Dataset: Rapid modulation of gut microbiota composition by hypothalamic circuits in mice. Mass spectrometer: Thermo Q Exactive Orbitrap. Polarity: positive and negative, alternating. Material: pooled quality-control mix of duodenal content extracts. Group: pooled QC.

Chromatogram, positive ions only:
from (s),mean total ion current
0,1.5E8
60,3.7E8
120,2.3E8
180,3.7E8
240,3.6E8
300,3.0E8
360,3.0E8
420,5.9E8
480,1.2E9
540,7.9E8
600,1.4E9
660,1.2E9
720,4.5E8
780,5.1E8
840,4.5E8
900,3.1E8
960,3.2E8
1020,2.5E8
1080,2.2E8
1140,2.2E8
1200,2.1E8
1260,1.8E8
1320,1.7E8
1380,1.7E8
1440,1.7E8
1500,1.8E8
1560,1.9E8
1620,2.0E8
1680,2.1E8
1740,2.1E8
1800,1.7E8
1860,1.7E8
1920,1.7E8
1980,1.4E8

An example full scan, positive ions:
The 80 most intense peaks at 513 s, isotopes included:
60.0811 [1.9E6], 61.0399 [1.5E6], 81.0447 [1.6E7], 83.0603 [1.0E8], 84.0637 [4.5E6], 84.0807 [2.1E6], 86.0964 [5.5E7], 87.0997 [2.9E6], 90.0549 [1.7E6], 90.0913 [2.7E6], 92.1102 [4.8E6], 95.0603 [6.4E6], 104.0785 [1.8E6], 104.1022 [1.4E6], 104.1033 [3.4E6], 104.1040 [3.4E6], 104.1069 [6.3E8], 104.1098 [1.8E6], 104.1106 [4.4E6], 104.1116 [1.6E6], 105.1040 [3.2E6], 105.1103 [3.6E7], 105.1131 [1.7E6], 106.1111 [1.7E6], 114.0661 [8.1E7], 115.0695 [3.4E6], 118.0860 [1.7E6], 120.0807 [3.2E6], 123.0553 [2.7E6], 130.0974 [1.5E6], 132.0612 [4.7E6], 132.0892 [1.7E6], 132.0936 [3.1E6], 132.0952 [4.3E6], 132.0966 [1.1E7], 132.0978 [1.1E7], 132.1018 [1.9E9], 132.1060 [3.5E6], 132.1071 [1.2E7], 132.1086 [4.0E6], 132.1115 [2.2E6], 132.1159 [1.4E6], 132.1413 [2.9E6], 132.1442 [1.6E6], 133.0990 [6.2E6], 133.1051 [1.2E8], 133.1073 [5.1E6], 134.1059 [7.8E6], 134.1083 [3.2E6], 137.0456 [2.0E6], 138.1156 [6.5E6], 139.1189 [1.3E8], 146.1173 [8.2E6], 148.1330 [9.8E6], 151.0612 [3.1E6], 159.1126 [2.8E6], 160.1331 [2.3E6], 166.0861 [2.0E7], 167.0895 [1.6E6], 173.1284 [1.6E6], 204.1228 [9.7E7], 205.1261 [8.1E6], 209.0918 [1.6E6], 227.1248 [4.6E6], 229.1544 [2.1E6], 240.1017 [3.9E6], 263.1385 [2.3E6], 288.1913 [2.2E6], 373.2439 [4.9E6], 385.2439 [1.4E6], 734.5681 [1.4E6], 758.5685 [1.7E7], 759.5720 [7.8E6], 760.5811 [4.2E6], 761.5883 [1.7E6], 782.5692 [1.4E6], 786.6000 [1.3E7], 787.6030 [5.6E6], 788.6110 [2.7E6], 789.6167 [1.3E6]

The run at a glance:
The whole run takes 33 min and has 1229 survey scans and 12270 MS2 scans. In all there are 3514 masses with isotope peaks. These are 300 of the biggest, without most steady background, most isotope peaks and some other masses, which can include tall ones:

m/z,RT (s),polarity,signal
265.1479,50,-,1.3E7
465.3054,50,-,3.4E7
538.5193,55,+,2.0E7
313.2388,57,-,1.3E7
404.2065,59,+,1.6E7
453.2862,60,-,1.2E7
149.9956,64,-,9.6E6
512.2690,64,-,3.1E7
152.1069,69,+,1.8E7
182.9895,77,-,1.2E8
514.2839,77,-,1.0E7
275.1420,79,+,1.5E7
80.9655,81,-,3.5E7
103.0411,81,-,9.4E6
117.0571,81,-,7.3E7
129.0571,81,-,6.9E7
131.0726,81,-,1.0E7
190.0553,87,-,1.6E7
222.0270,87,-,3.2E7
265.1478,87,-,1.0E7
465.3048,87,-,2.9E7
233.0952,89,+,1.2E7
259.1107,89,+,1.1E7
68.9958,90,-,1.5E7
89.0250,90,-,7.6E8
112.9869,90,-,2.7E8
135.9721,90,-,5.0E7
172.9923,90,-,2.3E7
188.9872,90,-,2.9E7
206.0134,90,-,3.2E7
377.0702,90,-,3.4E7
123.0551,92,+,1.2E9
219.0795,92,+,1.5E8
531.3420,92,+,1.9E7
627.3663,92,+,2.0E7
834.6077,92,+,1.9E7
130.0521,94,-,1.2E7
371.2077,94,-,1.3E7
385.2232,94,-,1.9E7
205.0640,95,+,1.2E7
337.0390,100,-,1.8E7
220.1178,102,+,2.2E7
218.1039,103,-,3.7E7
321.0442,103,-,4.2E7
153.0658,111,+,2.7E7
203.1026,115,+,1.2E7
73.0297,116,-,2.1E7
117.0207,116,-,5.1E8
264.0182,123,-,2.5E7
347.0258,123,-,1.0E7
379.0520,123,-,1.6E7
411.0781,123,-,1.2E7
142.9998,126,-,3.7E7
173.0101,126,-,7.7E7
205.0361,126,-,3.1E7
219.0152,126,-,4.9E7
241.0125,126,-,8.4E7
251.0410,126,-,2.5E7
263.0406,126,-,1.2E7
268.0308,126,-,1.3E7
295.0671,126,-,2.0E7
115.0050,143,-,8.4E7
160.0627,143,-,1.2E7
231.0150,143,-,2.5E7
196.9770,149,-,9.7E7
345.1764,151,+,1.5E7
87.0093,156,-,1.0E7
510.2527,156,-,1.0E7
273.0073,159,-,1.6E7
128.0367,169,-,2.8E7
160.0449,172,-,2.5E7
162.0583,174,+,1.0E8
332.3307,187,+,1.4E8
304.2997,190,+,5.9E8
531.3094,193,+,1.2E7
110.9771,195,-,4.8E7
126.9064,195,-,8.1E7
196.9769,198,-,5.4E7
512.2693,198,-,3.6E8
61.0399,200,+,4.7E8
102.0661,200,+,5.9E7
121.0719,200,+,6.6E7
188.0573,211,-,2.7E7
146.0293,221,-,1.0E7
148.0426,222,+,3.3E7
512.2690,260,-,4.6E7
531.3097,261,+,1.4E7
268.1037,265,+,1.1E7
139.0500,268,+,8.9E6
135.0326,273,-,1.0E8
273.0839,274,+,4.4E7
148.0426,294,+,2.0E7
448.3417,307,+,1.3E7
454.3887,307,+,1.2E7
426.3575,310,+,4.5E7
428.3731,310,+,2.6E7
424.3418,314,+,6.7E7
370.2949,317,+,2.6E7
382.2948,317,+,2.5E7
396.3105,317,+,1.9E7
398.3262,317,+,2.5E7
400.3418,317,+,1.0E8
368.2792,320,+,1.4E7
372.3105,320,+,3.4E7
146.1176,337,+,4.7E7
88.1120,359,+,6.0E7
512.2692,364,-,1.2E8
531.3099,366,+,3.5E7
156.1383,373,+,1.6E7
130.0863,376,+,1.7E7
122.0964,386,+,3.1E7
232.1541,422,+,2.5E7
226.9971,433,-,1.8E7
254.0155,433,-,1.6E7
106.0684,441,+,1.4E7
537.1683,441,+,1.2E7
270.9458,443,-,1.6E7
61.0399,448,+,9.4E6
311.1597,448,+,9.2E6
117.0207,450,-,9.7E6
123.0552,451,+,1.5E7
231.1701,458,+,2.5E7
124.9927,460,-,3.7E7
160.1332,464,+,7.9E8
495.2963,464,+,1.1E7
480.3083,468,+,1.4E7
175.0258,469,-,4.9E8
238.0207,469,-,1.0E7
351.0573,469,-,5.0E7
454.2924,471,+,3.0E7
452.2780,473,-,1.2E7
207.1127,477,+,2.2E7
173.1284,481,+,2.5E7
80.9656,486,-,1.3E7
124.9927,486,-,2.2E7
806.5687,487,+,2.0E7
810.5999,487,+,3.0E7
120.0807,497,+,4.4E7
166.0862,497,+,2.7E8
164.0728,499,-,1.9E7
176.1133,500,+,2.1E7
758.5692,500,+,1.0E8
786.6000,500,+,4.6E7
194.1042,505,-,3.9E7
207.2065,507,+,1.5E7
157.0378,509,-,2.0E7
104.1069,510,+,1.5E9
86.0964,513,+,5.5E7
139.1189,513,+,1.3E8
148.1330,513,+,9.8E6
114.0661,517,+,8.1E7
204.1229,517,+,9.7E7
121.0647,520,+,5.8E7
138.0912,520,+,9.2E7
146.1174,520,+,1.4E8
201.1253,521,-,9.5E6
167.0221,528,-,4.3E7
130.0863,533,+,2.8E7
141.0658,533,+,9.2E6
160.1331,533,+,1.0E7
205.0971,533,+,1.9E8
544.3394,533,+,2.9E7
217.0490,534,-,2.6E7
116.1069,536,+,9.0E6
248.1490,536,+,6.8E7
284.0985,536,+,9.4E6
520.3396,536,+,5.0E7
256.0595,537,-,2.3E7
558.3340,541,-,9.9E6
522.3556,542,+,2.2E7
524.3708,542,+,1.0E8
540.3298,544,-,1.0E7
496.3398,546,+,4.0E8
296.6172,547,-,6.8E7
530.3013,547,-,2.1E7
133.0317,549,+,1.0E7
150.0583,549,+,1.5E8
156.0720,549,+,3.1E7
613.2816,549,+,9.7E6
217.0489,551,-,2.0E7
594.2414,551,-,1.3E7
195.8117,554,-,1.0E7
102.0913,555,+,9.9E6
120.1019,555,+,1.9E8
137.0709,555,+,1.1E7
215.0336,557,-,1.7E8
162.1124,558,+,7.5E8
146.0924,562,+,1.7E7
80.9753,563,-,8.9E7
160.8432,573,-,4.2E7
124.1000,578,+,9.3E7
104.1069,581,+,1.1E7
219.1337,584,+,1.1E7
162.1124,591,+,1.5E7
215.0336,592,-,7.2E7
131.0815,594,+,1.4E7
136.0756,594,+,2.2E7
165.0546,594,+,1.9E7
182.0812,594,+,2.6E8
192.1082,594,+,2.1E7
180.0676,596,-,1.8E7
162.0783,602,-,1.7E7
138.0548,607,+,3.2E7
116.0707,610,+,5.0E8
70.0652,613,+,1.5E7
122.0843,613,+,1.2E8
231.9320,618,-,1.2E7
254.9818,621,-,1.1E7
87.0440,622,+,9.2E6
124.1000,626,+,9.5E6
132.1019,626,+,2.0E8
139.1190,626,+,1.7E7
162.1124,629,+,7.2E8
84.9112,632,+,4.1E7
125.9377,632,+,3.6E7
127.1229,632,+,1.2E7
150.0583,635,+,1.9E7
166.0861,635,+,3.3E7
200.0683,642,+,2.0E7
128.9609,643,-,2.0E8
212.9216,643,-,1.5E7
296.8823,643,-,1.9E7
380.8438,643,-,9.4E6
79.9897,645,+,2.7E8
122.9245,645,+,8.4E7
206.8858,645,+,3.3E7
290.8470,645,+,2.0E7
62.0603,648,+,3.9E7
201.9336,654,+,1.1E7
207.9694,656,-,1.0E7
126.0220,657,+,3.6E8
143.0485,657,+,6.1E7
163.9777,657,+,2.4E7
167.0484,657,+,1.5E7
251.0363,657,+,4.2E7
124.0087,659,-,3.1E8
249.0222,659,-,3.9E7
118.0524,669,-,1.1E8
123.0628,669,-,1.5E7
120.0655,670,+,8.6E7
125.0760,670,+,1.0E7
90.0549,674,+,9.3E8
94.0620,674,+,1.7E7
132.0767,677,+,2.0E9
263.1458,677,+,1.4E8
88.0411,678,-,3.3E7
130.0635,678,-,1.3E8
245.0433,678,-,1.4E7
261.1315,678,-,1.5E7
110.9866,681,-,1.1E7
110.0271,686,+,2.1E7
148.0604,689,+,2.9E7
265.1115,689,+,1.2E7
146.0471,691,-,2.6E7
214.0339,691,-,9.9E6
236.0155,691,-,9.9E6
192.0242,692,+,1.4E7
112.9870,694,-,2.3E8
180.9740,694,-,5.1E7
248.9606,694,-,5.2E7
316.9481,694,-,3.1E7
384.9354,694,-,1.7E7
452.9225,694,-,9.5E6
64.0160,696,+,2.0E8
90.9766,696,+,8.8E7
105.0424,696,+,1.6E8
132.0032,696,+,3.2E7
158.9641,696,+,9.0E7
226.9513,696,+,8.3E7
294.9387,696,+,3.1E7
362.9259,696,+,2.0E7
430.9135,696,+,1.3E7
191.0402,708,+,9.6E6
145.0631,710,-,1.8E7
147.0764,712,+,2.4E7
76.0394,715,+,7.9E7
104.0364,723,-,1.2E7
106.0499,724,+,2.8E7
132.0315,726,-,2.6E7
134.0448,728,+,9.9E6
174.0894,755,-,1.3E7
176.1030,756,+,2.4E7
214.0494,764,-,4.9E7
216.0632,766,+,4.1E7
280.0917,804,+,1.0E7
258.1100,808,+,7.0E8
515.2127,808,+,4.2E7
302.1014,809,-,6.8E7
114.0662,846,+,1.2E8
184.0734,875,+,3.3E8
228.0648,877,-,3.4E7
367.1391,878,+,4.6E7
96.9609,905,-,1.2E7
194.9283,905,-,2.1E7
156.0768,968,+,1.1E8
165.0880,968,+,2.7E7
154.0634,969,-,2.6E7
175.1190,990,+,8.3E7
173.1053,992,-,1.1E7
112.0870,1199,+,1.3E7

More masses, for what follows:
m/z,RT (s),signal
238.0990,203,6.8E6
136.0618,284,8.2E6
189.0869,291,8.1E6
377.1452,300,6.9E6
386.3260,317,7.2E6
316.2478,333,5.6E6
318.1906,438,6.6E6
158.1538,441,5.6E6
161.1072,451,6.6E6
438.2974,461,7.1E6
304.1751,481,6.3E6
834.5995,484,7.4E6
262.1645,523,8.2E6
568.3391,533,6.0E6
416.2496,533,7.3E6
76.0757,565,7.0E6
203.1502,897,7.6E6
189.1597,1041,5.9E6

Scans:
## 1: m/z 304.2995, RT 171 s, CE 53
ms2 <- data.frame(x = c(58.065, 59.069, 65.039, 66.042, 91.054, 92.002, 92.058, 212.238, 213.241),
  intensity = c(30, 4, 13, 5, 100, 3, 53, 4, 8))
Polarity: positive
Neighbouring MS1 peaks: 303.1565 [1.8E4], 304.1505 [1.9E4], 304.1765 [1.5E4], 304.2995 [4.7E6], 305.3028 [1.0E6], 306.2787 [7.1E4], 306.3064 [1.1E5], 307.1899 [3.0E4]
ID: Benzododecinium, CCCCCCCCCCCC[N+](C)(C)Cc1ccccc1 or a close isomer (C21H38N, [M]+). Class: Benzene and substituted derivatives.
Assigned peaks:
- 58.065 C3H8N+
- 65.039 C5H5+
- 91.054 C7H7+

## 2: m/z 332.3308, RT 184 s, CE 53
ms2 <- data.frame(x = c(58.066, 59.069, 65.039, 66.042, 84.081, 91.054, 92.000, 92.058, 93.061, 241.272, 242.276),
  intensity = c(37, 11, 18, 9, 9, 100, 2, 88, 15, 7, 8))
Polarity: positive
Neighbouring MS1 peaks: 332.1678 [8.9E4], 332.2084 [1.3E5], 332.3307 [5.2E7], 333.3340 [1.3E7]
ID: Benzyl-dimethyl-tetradecylammonium, CCCCCCCCCCCCCC[N+](C)(C)Cc1ccccc1 or a close isomer (C23H42N, [M]+). Class: Benzene and substituted derivatives.
Assigned peaks:
- 58.066 C3H8N+
- 65.039 C5H5+
- 84.081 C5H10N+
- 91.054 C7H7+

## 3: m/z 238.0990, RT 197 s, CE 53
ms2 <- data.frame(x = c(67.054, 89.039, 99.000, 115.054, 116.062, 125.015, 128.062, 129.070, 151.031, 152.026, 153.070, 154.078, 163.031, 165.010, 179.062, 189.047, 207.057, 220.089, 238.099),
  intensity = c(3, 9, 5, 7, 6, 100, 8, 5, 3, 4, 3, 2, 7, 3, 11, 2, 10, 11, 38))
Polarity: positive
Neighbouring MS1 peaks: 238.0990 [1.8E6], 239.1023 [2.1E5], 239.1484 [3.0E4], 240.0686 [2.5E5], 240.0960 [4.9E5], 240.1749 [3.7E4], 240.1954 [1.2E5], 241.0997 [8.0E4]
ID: Putatively Ketamine (C13H16ClNO, [M+H]+): c1cccc(Cl)c1C1(NC)CCCCC1=O Stereochemistry is not determined. (Benzene and substituted derivatives).
Assigned peaks:
- 67.054 C5H7+
- 115.054 C9H7+
- 125.015 C7H6Cl+ chlorobenzyl
- 129.070 C10H9+
- 151.031 C9H8Cl+ (loss of C4H9NO)
- 152.026 C8H7ClN+ (loss of C5H10O)
- 163.031 C10H8Cl+ (loss of C3H9NO)
- 165.010 C9H6ClO+ (loss of C4H11N)
- 179.062 C11H12Cl+ (loss of C2H5NO)
- 189.047 C12H10Cl+
- 207.057 C12H12ClO+ (loss of CH5N)
- 220.089 C13H15ClN+ (loss of H2O)
- 238.099 C13H17ClNO+ precursor

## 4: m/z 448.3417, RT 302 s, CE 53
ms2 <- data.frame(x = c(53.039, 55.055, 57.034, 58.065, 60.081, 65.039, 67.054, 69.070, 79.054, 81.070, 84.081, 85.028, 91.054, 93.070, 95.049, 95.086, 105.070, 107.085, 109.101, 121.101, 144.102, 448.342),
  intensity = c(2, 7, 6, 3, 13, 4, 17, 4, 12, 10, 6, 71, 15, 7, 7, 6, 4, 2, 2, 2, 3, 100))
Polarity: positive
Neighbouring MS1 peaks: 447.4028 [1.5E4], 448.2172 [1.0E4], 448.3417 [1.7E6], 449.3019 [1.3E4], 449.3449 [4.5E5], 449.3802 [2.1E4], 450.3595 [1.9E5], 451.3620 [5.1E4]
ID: CAR 20:4, C27H45NO4, [M+H]+ (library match). Class: acylcarnitine.
Assigned peaks:
- 55.055 C4H7+
- 57.034 C3H5O+
- 58.065 C3H8N+
- 60.081 C3H10N+
- 67.054 C5H7+
- 69.070 C5H9+
- 79.054 C6H7+
- 81.070 C6H9+
- 84.081 C5H10N+
- 85.028 C4H5O2+
- 91.054 C7H7+
- 93.070 C7H9+
- 95.086 C7H11+
- 105.070 C8H9+
- 107.085 C8H11+
- 109.101 C8H13+
- 121.101 C9H13+
- 144.102 C7H14NO2+
- 448.342 C27H46NO4+ precursor

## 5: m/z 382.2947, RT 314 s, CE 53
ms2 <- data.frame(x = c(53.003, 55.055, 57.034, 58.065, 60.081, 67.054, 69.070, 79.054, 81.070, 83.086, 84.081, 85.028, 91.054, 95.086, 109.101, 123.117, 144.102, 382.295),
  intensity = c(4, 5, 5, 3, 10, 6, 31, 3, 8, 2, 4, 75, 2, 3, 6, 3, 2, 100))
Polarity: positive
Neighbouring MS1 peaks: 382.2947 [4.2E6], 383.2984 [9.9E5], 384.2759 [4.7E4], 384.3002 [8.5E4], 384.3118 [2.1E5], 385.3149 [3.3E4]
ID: [M+H]+ of CAR 15:2, C22H39NO4 (rule-based lipid annotation).
Assigned peaks:
- 53.003 C3HO+
- 55.055 C4H7+
- 57.034 C3H5O+
- 58.065 C3H8N+
- 60.081 C3H10N+
- 67.054 C5H7+
- 69.070 C5H9+
- 81.070 C6H9+
- 84.081 C5H10N+
- 85.028 C4H5O2+
- 109.101 C8H13+
- 382.295 C22H40NO4+ precursor

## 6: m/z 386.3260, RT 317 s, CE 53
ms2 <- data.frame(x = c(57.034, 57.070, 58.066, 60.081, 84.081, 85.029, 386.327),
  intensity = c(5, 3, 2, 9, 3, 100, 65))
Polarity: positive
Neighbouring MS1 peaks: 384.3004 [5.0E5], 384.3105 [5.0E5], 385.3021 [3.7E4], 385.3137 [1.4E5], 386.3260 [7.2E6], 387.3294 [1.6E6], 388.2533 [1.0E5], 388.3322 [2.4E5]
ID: acylcarnitine; CAR 15:0; C22H43NO4; [M+H]+.
Assigned peaks:
- 57.034 C3H5O+
- 60.081 C3H10N+
- 85.029 C4H5O2+
- 386.327 C22H44NO4+ precursor

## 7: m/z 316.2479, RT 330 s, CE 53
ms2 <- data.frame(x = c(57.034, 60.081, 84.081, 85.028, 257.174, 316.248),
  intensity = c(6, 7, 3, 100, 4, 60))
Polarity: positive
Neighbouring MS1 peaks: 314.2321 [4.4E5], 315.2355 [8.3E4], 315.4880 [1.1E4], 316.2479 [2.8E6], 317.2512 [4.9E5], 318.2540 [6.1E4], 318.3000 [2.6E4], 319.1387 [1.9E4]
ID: C17H33NO4, seen as [M+H]+: CAR 10:0. (acylcarnitine).
Assigned peaks:
- 57.034 C3H5O+
- 60.081 C3H10N+
- 84.081 C5H10N+
- 85.028 C4H5O2+
- 316.248 C17H34NO4+ precursor

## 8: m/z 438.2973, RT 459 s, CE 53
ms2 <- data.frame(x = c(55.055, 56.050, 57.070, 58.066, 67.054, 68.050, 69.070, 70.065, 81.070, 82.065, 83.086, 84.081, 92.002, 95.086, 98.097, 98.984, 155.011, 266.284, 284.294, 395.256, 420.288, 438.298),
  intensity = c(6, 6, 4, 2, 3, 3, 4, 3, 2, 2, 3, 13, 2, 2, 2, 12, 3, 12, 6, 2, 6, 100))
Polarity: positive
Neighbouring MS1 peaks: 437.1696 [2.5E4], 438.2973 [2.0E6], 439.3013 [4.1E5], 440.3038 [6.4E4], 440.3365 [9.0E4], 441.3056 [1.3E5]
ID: Tentatively the lipid LPE O-16:1 (C21H44NO6P, [M+H]+).
Assigned peaks:
- 55.055 C4H7+
- 56.050 C3H6N+
- 57.070 C4H9+
- 58.066 C3H8N+
- 67.054 C5H7+
- 68.050 C4H6N+
- 69.070 C5H9+
- 70.065 C4H8N+
- 81.070 C6H9+
- 82.065 C5H8N+
- 83.086 C6H11+
- 84.081 C5H10N+
- 95.086 C7H11+
- 98.097 C6H12N+
- 98.984 H4O4P+
- 155.011 C3H8O5P+
- 266.284 C18H36N+
- 284.294 C18H38NO+
- 395.256 C19H40O6P+ (loss of C2H5N)
- 420.288 C21H43NO5P+ (loss of H2O)
- 438.298 C21H45NO6P+ precursor

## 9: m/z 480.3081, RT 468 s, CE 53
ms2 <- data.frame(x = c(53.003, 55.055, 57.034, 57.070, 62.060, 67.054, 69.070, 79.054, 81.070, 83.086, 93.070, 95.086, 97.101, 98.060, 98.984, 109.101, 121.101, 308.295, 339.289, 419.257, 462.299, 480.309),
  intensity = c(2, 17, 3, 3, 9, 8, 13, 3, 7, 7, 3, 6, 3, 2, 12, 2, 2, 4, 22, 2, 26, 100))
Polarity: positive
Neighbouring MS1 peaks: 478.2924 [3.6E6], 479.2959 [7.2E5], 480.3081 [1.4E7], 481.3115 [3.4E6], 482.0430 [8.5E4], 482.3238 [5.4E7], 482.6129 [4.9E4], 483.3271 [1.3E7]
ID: Fragments are those of a lysophosphatidylethanolamine. Mass fits LPE 18:1, C23H46NO7P, as [M+H]+.
Assigned peaks:
- 53.003 C3HO+
- 55.055 C4H7+
- 57.034 C3H5O+
- 57.070 C4H9+
- 62.060 C2H8NO+
- 67.054 C5H7+
- 69.070 C5H9+
- 79.054 C6H7+
- 81.070 C6H9+
- 83.086 C6H11+
- 93.070 C7H9+
- 95.086 C7H11+
- 97.101 C7H13+
- 98.060 C5H8NO+
- 98.984 H4O4P+
- 109.101 C8H13+
- 121.101 C9H13+
- 308.295 C20H38NO+
- 339.289 C21H39O3+
- 419.257 C21H40O6P+ (loss of C2H7NO)
- 462.299 C23H45NO6P+ (loss of H2O)
- 480.309 C23H47NO7P+ precursor

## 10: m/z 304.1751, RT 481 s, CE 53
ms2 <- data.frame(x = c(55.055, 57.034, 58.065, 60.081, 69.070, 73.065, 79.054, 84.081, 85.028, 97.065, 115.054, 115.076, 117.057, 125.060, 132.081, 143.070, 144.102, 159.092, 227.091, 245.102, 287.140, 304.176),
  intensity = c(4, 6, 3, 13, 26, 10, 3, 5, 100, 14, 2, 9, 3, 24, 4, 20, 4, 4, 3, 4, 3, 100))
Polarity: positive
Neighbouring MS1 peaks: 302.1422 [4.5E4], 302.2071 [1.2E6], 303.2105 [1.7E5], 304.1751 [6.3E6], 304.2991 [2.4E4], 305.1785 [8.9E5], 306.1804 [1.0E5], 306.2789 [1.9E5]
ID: CAR 7:1;O2, C14H25NO6, [M+H]+; acylcarnitine by its class-specific fragments.
Assigned peaks:
- 57.034 C3H5O+
- 60.081 C3H10N+
- 69.070 C5H9+
- 73.065 C4H9O+
- 84.081 C5H10N+
- 85.028 C4H5O2+
- 97.065 C6H9O+
- 115.076 C6H11O2+
- 125.060 C7H9O2+
- 143.070 C7H11O3+
- 245.102 C11H17O6+ (loss of C3H9N)
- 304.176 C14H26NO6+ precursor

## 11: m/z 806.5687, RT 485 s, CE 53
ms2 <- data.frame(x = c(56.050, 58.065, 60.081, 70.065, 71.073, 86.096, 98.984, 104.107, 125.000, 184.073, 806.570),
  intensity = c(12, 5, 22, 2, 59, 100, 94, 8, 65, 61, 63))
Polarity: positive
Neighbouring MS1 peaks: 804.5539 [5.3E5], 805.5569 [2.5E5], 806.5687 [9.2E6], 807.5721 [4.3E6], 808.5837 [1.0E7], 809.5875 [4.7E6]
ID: phosphatidylcholine; PC 38:6; C46H80NO8P; [M+H]+.
Assigned peaks:
- 56.050 C3H6N+
- 58.065 C3H8N+
- 60.081 C3H10N+
- 86.096 C5H12N+
- 98.984 H4O4P+
- 104.107 C5H14NO+
- 125.000 C2H6O4P+
- 184.073 C5H15NO4P+
- 806.570 C46H81NO8P+ precursor

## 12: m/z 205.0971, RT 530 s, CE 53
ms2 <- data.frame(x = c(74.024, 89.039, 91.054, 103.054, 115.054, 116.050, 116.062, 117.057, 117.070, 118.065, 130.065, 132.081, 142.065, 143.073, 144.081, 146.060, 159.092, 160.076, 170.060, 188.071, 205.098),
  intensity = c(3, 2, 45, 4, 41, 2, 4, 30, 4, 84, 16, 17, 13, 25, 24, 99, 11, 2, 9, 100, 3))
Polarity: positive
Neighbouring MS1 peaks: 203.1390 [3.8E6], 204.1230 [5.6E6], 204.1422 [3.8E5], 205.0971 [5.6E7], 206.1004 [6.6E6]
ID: Tryptophan, C11H12N2O2, [M+H]+, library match (level 2). SMILES NC(Cc1c[nH]c2ccccc12)C(=O)O Regioisomers cannot be ruled out by MS2. Belongs to Organoheterocyclic compounds / Indoles and derivatives.
Assigned peaks:
- 91.054 C7H7+
- 115.054 C9H7+ (loss of C2H6N2O2)
- 117.057 C8H7N+•
- 118.065 C8H8N+ from *c1c[nH]c2ccccc12
- 130.065 C9H8N+ indolylmethyl (quinolinium)
- 132.081 C9H10N+ from *Cc1c[nH]c2ccccc12
- 142.065 C10H8N+ (loss of CH5NO2)
- 143.073 C10H9N+•
- 144.081 C10H10N+ (loss of CH3NO2)
- 146.060 C9H8NO+ (loss of C2H5NO)
- 159.092 C10H11N2+ tryptophan immonium
- 170.060 C11H8NO+ (loss of H2O + NH3)
- 188.071 C11H10NO2+ (loss of NH3)
- 205.098 C11H13N2O2+ precursor

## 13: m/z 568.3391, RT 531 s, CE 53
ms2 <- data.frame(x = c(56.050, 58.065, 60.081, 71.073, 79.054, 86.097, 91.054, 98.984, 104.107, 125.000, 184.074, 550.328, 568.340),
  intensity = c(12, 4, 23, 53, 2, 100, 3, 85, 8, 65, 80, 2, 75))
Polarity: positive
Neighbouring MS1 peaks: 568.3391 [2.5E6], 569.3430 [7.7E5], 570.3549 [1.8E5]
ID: lysophosphatidylcholine; LPC 22:6; C30H50NO7P; [M+H]+.
Assigned peaks:
- 56.050 C3H6N+
- 58.065 C3H8N+
- 60.081 C3H10N+
- 86.097 C5H12N+
- 98.984 H4O4P+
- 104.107 C5H14NO+
- 125.000 C2H6O4P+
- 184.074 C5H15NO4P+
- 568.340 C30H51NO7P+ precursor

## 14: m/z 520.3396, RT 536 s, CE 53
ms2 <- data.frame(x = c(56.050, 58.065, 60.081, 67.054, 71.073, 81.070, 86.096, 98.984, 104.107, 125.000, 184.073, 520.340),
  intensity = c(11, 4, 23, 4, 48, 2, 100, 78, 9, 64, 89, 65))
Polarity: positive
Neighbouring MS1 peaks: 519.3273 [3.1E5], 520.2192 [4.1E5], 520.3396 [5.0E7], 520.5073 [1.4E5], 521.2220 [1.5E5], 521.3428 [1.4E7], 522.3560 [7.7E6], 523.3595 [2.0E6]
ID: Fragments are those of a lysophosphatidylcholine. Mass fits LPC 18:2, C26H50NO7P, as [M+H]+.
Assigned peaks:
- 56.050 C3H6N+
- 58.065 C3H8N+
- 60.081 C3H10N+
- 86.096 C5H12N+
- 98.984 H4O4P+
- 104.107 C5H14NO+
- 125.000 C2H6O4P+
- 184.073 C5H15NO4P+
- 520.340 C26H51NO7P+ precursor

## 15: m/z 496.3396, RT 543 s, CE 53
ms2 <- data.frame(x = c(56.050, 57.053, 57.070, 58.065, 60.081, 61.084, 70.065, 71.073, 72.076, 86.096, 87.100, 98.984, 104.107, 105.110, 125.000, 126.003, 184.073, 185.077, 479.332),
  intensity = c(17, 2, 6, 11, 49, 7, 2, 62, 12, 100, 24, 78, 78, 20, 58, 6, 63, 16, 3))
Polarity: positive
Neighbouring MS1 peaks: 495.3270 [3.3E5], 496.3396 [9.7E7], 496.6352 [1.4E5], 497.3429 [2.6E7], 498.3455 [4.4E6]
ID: LPC 16:0, C24H50NO7P, [M+H]+; lysophosphatidylcholine by its class-specific fragments.
Assigned peaks:
- 56.050 C3H6N+
- 57.070 C4H9+
- 58.065 C3H8N+
- 60.081 C3H10N+
- 86.096 C5H12N+
- 98.984 H4O4P+
- 104.107 C5H14NO+
- 125.000 C2H6O4P+
- 184.073 C5H15NO4P+

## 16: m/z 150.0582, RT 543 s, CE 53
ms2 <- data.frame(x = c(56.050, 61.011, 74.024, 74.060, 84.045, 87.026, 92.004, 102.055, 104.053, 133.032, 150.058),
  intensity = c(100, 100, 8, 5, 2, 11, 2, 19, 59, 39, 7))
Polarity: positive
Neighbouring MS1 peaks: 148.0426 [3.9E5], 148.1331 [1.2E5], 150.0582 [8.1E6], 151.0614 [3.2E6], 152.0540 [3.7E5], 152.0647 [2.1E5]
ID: [M+H]+, C5H11NO2S, CSCCC(N)C(=O)O, Methionine [level 2]. (Organic acids and derivatives / Carboxylic acids and derivatives).
Assigned peaks:
- 56.050 C3H6N+ (loss of C2H6O2S)
- 61.011 C2H5S+ (loss of C3H7NO2)
- 74.024 C2H4NO2+ (loss of C3H8S)
- 74.060 C3H8NO+ (loss of C2H4OS)
- 84.045 C4H6NO+
- 87.026 C4H7S+ (loss of CH5NO2)
- 102.055 C4H8NO2+ (loss of CH4S)
- 104.053 C4H10NS+ (loss of CH2O2)
- 133.032 C5H9O2S+ (loss of NH3)
- 150.058 C5H12NO2S+ precursor

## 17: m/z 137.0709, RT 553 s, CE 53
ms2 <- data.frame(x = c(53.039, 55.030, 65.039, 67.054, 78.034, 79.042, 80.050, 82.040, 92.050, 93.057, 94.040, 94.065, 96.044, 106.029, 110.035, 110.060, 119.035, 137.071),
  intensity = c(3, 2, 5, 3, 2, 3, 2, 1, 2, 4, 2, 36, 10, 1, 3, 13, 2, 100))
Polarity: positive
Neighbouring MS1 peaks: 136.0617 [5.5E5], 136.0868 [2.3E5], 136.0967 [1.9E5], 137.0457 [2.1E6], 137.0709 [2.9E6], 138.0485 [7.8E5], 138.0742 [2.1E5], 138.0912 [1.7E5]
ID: C7H9N2O, seen as [M]+. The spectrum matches 1-Methylnicotinamide, C[n+]1cccc(C(N)=O)c1 (MSI level 2). Class: Organoheterocyclic compounds > Pyridines and derivatives.
Assigned peaks:
- 53.039 C4H5+ (loss of C3H4N2O)
- 65.039 C5H5+ (loss of C2H4N2O)
- 67.054 C5H7+ (loss of C2H2N2O)
- 78.034 C5H4N+ (loss of C2H5NO)
- 80.050 C5H6N+ (loss of C2H3NO)
- 92.050 C6H6N+ (loss of CH3NO)
- 93.057 C6H7N+•
- 94.065 C6H8N+ (loss of HNCO)
- 96.044 C5H6NO+ (loss of C2H3N)
- 106.029 C6H4NO+ (loss of CH5N)
- 110.060 C6H8NO+ (loss of HCN)
- 137.071 C7H9N2O+ precursor

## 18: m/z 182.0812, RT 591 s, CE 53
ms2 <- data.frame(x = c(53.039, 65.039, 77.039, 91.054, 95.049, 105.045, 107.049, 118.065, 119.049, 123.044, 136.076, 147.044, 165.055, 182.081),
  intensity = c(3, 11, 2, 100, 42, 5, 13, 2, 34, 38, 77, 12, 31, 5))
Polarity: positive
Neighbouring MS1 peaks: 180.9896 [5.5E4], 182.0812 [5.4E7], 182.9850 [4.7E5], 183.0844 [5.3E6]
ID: Putatively Tyrosine (C9H11NO3, [M+H]+): NC(Cc1ccc(O)cc1)C(=O)O. Class: Carboxylic acids and derivatives.
Assigned peaks:
- 65.039 C5H5+
- 77.039 C6H5+ phenyl
- 91.054 C7H7+ benzyl/tropylium
- 95.049 C6H7O+ from *c1ccc(O)cc1
- 107.049 C7H7O+ hydroxybenzyl
- 118.065 C8H8N+ (loss of CH2O2 + H2O)
- 119.049 C8H7O+ (loss of CH5NO2)
- 123.044 C7H7O2+ (loss of C2H5NO)
- 136.076 C8H10NO+ tyrosine immonium
- 147.044 C9H7O2+ (loss of H2O + NH3)
- 165.055 C9H9O3+ (loss of NH3)
- 182.081 C9H12NO3+ precursor

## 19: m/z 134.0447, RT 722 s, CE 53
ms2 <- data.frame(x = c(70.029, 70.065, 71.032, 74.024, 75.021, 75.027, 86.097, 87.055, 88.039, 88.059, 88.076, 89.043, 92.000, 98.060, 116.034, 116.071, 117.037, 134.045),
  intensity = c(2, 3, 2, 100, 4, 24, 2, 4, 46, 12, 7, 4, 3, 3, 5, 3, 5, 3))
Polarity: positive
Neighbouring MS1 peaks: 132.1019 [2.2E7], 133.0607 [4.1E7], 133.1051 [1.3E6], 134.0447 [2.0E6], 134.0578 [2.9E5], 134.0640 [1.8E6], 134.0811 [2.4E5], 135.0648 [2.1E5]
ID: Aspartic acid, NC(CC(=O)O)C(=O)O; C4H7NO4, [M+H]+. No standard was run. Class: Carboxylic acids and derivatives.
Assigned peaks:
- 74.024 C2H4NO2+ (loss of C2H4O2)
- 88.039 C3H6NO2+ (loss of CH2O2)
- 116.034 C4H6NO3+ (loss of H2O)
- 134.045 C4H8NO4+ precursor
Structure candidates for C4H7NO4 [M+H]+, most likely first:
- Aspartic acid, NC(CC(=O)O)C(=O)O: 1.00
- not listed: 0.00

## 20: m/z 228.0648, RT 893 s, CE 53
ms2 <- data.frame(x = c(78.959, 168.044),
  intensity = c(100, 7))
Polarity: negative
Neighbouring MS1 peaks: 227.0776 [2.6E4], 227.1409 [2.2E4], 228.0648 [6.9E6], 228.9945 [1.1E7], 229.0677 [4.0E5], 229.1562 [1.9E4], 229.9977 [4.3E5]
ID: Likely Phosphocholine, C[N+](C)(C)CCOP(=O)([O-])O (C5H14NO4P, [M+HCOO]-). This scan alone may not settle the call.
Assigned peaks:
- 78.959 O3P- metaphosphate
Structure candidates, most likely first:
- Phosphocholine, C[N+](C)(C)CCOP(=O)([O-])O as [M+HCOO]-: 0.81
- Demanyl phosphate, CN(C)CCOP(=O)(O)O as [M+CH3COO]-: 0.03
- not listed: 0.16

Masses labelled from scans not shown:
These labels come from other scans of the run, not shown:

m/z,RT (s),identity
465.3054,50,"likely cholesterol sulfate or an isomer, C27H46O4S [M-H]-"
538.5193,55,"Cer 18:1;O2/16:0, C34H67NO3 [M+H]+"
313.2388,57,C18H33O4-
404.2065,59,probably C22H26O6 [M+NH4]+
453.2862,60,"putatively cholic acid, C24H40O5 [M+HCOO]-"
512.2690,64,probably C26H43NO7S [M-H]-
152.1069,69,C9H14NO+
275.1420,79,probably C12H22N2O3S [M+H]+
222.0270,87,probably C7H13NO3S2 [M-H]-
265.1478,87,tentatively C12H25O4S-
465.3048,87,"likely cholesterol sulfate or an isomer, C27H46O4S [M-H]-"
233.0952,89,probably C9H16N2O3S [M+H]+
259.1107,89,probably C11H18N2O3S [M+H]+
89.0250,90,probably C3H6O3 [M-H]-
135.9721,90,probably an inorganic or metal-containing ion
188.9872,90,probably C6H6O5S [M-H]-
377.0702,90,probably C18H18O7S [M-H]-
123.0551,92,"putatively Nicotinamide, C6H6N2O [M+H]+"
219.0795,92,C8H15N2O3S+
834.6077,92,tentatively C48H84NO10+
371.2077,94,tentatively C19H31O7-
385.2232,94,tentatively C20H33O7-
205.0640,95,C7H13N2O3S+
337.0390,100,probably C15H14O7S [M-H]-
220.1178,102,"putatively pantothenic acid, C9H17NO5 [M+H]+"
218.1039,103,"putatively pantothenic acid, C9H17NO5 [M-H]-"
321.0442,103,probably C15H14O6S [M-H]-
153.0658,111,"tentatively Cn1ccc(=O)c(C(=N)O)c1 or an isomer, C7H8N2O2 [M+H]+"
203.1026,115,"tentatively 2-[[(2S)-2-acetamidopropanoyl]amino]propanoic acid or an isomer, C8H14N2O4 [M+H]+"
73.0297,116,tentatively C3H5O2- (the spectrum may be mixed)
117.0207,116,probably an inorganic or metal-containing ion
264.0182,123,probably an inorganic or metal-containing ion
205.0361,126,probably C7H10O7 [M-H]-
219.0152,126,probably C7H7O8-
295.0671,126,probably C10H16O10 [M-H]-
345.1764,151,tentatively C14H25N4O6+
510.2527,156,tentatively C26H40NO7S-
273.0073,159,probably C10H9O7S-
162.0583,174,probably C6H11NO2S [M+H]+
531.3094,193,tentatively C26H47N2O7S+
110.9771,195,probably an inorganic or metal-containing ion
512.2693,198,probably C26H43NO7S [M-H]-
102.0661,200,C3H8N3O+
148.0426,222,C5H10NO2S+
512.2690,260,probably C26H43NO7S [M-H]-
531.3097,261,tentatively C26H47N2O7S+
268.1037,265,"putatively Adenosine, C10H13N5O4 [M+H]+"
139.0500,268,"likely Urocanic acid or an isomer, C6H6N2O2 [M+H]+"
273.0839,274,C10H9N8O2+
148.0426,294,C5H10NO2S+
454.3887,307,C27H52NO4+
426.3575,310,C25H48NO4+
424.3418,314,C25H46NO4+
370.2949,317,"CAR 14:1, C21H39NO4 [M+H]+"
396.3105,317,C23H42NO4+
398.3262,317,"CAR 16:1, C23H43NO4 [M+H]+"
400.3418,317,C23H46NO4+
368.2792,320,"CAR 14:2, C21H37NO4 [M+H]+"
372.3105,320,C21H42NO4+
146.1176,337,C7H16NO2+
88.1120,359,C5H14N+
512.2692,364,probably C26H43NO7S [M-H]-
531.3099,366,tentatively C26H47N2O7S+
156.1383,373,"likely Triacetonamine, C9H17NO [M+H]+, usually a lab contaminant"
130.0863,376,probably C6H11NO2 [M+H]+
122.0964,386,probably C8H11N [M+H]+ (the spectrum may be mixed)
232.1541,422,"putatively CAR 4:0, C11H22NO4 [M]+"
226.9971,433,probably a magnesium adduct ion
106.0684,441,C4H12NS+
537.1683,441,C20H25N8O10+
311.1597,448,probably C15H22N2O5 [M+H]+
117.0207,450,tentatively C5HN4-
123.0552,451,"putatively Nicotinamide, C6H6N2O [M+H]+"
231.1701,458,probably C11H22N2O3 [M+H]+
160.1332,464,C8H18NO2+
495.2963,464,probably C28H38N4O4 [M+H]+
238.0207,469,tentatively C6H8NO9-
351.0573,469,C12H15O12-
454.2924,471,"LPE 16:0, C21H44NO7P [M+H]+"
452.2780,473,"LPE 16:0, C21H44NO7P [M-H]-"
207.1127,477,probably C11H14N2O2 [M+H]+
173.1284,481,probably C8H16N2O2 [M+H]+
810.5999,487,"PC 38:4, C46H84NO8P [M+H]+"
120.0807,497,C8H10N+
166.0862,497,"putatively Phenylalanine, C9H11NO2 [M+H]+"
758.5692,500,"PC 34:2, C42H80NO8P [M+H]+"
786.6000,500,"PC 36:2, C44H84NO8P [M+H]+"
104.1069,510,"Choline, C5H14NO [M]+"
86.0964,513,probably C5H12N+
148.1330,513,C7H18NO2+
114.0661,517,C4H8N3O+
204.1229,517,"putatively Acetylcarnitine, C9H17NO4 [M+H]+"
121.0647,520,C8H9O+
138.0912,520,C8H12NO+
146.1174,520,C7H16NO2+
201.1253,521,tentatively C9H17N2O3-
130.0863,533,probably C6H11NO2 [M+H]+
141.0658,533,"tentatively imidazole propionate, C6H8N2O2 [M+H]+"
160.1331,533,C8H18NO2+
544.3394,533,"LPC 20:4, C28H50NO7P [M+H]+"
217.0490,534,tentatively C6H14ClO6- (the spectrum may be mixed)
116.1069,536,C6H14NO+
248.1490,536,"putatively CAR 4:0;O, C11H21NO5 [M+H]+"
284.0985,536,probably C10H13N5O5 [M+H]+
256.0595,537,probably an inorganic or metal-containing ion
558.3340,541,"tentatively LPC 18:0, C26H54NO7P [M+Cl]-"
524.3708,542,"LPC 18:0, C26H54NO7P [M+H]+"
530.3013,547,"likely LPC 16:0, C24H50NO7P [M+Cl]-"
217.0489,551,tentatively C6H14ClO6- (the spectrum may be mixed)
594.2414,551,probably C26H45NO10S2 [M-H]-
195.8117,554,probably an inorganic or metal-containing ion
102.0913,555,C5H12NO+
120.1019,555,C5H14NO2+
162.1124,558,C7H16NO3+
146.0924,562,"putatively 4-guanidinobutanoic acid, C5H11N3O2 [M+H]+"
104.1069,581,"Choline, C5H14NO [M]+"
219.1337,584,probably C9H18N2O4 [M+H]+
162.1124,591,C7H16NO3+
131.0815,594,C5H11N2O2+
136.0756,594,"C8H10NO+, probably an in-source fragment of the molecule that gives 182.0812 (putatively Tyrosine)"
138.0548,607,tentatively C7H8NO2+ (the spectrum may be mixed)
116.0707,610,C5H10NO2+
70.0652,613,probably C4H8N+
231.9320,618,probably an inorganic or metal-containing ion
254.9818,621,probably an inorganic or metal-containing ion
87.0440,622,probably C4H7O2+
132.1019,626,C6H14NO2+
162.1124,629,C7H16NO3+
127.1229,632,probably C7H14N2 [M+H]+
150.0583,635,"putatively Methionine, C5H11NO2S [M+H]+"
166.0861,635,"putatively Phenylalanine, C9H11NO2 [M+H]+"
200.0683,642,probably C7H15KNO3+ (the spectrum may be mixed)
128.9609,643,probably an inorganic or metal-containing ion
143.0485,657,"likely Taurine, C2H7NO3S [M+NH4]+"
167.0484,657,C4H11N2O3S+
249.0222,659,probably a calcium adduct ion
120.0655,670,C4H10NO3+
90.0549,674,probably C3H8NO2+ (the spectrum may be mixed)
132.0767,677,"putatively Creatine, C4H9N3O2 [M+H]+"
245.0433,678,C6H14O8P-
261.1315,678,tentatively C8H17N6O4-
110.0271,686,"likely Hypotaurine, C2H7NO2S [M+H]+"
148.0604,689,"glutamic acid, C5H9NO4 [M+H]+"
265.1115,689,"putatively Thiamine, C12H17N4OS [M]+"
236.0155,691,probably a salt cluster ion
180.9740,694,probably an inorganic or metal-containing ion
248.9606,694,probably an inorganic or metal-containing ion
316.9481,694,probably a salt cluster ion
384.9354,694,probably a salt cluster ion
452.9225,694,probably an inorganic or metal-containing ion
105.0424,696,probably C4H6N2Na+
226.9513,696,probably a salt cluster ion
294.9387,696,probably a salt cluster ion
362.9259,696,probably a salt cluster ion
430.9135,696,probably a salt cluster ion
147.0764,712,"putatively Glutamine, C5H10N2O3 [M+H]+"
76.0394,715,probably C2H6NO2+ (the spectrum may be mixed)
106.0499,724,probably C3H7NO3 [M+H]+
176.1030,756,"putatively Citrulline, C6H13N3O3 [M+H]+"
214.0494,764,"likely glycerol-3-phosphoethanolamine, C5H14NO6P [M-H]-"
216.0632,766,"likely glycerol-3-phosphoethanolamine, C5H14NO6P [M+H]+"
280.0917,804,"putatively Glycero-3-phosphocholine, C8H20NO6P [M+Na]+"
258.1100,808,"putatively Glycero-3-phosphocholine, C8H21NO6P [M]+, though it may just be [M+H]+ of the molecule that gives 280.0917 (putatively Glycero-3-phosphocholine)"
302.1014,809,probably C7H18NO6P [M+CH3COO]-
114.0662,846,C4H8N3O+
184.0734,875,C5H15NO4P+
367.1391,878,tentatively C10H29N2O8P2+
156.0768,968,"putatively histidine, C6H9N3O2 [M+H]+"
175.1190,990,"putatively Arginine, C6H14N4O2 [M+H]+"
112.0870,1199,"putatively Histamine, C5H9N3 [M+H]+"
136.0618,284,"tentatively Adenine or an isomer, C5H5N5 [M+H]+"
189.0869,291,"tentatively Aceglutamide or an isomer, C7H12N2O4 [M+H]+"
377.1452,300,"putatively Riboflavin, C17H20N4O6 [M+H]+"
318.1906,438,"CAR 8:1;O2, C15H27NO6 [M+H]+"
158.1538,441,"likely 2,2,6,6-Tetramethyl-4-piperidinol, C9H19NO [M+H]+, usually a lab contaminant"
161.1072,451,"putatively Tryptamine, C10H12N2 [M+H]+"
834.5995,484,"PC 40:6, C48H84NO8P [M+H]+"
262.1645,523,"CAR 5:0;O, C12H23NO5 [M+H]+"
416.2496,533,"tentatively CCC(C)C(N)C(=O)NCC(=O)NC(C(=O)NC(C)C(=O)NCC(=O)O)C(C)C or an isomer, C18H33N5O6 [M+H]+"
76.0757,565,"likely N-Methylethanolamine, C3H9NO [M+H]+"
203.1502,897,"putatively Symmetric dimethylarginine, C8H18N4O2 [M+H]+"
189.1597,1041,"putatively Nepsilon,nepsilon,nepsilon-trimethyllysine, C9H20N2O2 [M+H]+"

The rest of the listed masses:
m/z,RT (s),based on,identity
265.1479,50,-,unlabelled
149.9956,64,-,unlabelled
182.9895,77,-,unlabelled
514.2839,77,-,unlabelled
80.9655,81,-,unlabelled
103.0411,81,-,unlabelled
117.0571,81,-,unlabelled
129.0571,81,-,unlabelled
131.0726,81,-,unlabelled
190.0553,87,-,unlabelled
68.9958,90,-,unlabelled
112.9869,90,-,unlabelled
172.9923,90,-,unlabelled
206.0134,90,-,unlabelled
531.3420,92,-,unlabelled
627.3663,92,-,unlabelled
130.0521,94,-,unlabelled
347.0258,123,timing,probably [2M-H]- of the molecule that gives 219.0152 (C6H6O6)
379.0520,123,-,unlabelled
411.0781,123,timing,probably [2M-H]- of the molecule that gives 205.0361 (C7H10O7)
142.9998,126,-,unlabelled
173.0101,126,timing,probably [M-H]- of the molecule that gives 219.0152 (C6H6O6)
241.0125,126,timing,probably [M+Cl]- of the molecule that gives 205.0361 (C7H10O7)
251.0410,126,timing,probably [M+HCOO]- of the molecule that gives 205.0361 (C7H10O7)
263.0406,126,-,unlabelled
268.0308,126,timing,probably [M+NO3]- of the molecule that gives 205.0361 (C7H10O7)
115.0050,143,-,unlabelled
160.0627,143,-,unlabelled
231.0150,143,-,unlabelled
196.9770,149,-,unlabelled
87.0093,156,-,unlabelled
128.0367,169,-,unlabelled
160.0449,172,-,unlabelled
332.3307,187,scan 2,"Benzyl-dimethyl-tetradecylammonium or an isomer, C23H42N [M]+, usually a lab contaminant"
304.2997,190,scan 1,"Benzododecinium or an isomer, C21H38N [M]+, usually a lab contaminant"
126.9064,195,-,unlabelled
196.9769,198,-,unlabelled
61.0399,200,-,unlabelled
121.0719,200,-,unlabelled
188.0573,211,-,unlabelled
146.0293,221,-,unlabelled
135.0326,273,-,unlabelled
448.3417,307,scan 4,"putatively CAR 20:4, C27H45NO4 [M+H]+"
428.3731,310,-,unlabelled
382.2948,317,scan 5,"CAR 15:2, C22H39NO4 [M+H]+"
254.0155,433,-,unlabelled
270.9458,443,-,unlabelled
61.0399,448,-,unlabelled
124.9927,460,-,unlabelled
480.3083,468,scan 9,"LPE 18:1, C23H46NO7P [M+H]+"
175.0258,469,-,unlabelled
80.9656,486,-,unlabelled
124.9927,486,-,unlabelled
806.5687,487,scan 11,"PC 38:6, C46H80NO8P [M+H]+"
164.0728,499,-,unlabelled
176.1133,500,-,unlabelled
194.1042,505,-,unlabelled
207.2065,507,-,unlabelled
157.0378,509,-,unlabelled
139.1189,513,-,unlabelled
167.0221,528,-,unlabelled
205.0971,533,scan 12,"putatively Tryptophan, C11H12N2O2 [M+H]+"
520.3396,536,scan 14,"LPC 18:2, C26H50NO7P [M+H]+"
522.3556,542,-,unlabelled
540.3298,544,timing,probably [M+HCOO]- of the molecule that gives 530.3013 (likely LPC 16:0)
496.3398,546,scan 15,"LPC 16:0, C24H50NO7P [M+H]+"
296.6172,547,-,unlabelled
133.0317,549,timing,probably [M+H-NH3]+ of the molecule that gives 150.0583 (putatively Methionine)
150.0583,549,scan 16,"putatively Methionine, C5H11NO2S [M+H]+"
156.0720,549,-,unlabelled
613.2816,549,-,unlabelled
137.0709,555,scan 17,"putatively 1-Methylnicotinamide, C7H9N2O [M]+"
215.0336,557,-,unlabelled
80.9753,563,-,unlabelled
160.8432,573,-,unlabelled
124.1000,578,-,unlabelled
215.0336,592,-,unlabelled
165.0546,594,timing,probably [M+H-NH3]+ of the molecule that gives 182.0812 (putatively Tyrosine)
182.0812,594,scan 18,"putatively Tyrosine, C9H11NO3 [M+H]+"
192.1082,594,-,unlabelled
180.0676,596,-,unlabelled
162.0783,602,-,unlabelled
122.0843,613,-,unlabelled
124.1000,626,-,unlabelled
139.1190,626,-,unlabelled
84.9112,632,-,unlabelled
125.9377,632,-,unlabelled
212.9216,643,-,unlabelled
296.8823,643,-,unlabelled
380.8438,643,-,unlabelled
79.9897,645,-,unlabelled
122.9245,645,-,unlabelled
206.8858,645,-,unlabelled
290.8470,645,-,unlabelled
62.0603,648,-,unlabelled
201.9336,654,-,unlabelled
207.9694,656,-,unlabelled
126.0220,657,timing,probably [M+H]+ of the molecule that gives 143.0485 (likely Taurine)
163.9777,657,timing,probably [M+K]+ of the molecule that gives 143.0485 (likely Taurine)
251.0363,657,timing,probably [2M+H]+ of the molecule that gives 143.0485 (likely Taurine)
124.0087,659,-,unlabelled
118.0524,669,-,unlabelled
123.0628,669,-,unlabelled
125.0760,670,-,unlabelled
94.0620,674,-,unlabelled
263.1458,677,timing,probably [2M+H]+ of the molecule that gives 132.0767 (putatively Creatine)
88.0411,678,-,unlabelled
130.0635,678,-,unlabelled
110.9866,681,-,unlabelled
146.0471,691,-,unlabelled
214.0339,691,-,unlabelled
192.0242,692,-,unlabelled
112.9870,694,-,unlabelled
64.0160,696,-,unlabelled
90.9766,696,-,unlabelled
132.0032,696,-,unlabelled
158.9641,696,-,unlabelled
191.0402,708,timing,probably [M+2Na-H]+ of the molecule that gives 147.0764 (putatively Glutamine)
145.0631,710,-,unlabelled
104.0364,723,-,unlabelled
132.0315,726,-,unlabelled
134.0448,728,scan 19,"Aspartic acid, C4H7NO4 [M+H]+"
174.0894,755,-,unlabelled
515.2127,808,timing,probably [2M+H]+ of the molecule that gives 280.0917 (putatively Glycero-3-phosphocholine)
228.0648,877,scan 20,"likely Phosphocholine, C5H14NO4P [M+HCOO]-"
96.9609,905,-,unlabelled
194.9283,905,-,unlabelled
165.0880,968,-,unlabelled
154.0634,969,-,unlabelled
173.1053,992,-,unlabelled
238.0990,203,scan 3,"putatively Ketamine, C13H16ClNO [M+H]+"
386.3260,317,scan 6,"CAR 15:0, C22H43NO4 [M+H]+"
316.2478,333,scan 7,"putatively CAR 10:0, C17H33NO4 [M+H]+"
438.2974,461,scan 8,"tentatively LPE O-16:1, C21H44NO6P [M+H]+"
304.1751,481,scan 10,"CAR 7:1;O2, C14H25NO6 [M+H]+"
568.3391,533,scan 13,"LPC 22:6, C30H50NO7P [M+H]+"

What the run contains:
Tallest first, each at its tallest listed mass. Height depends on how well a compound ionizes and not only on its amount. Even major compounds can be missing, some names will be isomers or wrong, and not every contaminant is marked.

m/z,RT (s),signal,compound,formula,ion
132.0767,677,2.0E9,putatively Creatine,C4H9N3O2,[M+H]+
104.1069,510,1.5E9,Choline,C5H14NO,[M]+
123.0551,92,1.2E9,putatively Nicotinamide,C6H6N2O,[M+H]+
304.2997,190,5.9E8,"Benzododecinium or an isomer, usually a lab contaminant",C21H38N,[M]+
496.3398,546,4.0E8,LPC 16:0,C24H50NO7P,[M+H]+
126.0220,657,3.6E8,likely Taurine,C2H7NO3S,probably [M+H]+
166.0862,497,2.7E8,putatively Phenylalanine,C9H11NO2,[M+H]+
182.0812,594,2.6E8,putatively Tyrosine,C9H11NO3,[M+H]+
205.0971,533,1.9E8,putatively Tryptophan,C11H12N2O2,[M+H]+
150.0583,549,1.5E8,putatively Methionine,C5H11NO2S,[M+H]+
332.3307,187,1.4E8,"Benzyl-dimethyl-tetradecylammonium or an isomer, usually a lab contaminant",C23H42N,[M]+
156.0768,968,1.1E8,putatively histidine,C6H9N3O2,[M+H]+
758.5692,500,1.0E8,PC 34:2,C42H80NO8P,[M+H]+
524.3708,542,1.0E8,LPC 18:0,C26H54NO7P,[M+H]+
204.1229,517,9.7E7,putatively Acetylcarnitine,C9H17NO4,[M+H]+
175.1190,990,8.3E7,putatively Arginine,C6H14N4O2,[M+H]+
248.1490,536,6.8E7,putatively CAR 4:0;O,C11H21NO5,[M+H]+
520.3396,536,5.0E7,LPC 18:2,C26H50NO7P,[M+H]+
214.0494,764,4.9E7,likely glycerol-3-phosphoethanolamine,C5H14NO6P,[M-H]-
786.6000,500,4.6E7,PC 36:2,C44H84NO8P,[M+H]+
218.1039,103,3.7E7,putatively pantothenic acid,C9H17NO5,[M-H]-
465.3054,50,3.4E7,likely cholesterol sulfate or an isomer,C27H46O4S,[M-H]-
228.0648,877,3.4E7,likely Phosphocholine,C5H14NO4P,[M+HCOO]-
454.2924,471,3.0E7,LPE 16:0,C21H44NO7P,[M+H]+
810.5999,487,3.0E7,PC 38:4,C46H84NO8P,[M+H]+
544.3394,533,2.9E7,LPC 20:4,C28H50NO7P,[M+H]+
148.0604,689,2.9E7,glutamic acid,C5H9NO4,[M+H]+
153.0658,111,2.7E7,tentatively Cn1ccc(=O)c(C(=N)O)c1 or an isomer,C7H8N2O2,[M+H]+
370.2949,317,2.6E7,CAR 14:1,C21H39NO4,[M+H]+
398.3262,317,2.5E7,CAR 16:1,C23H43NO4,[M+H]+
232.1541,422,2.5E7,putatively CAR 4:0,C11H22NO4,[M]+
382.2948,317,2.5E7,CAR 15:2,C22H39NO4,[M+H]+
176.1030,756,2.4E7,putatively Citrulline,C6H13N3O3,[M+H]+
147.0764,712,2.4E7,putatively Glutamine,C5H10N2O3,[M+H]+
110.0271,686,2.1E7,likely Hypotaurine,C2H7NO2S,[M+H]+
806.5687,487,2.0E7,PC 38:6,C46H80NO8P,[M+H]+
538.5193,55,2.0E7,Cer 18:1;O2/16:0,C34H67NO3,[M+H]+
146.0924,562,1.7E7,putatively 4-guanidinobutanoic acid,C5H11N3O2,[M+H]+
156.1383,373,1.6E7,"likely Triacetonamine, usually a lab contaminant",C9H17NO,[M+H]+
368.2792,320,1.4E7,CAR 14:2,C21H37NO4,[M+H]+
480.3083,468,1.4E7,LPE 18:1,C23H46NO7P,[M+H]+
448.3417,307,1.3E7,putatively CAR 20:4,C27H45NO4,[M+H]+
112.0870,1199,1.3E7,putatively Histamine,C5H9N3,[M+H]+
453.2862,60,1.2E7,putatively cholic acid,C24H40O5,[M+HCOO]-
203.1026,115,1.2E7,tentatively 2-[[(2S)-2-acetamidopropanoyl]amino]propanoic acid or an isomer,C8H14N2O4,[M+H]+
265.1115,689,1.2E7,putatively Thiamine,C12H17N4OS,[M]+
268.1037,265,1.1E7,putatively Adenosine,C10H13N5O4,[M+H]+
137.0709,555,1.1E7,putatively 1-Methylnicotinamide,C7H9N2O,[M]+
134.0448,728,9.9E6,Aspartic acid,C4H7NO4,[M+H]+
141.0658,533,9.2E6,tentatively imidazole propionate,C6H8N2O2,[M+H]+
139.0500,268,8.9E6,likely Urocanic acid or an isomer,C6H6N2O2,[M+H]+
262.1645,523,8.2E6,CAR 5:0;O,C12H23NO5,[M+H]+
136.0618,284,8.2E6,tentatively Adenine or an isomer,C5H5N5,[M+H]+
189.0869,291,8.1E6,tentatively Aceglutamide or an isomer,C7H12N2O4,[M+H]+
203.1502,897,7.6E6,putatively Symmetric dimethylarginine,C8H18N4O2,[M+H]+
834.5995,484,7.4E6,PC 40:6,C48H84NO8P,[M+H]+
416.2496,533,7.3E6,tentatively CCC(C)C(N)C(=O)NCC(=O)NC(C(=O)NC(C)C(=O)NCC(=O)O)C(C)C or an isomer,C18H33N5O6,[M+H]+
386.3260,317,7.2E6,CAR 15:0,C22H43NO4,[M+H]+
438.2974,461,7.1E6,tentatively LPE O-16:1,C21H44NO6P,[M+H]+
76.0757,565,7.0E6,likely N-Methylethanolamine,C3H9NO,[M+H]+
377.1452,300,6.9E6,putatively Riboflavin,C17H20N4O6,[M+H]+
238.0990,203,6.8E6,putatively Ketamine,C13H16ClNO,[M+H]+
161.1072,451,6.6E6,putatively Tryptamine,C10H12N2,[M+H]+
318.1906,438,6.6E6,CAR 8:1;O2,C15H27NO6,[M+H]+
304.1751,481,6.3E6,CAR 7:1;O2,C14H25NO6,[M+H]+
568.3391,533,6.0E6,LPC 22:6,C30H50NO7P,[M+H]+
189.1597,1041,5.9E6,"putatively Nepsilon,nepsilon,nepsilon-trimethyllysine",C9H20N2O2,[M+H]+
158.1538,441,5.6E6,"likely 2,2,6,6-Tetramethyl-4-piperidinol, usually a lab contaminant",C9H19NO,[M+H]+
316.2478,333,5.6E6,putatively CAR 10:0,C17H33NO4,[M+H]+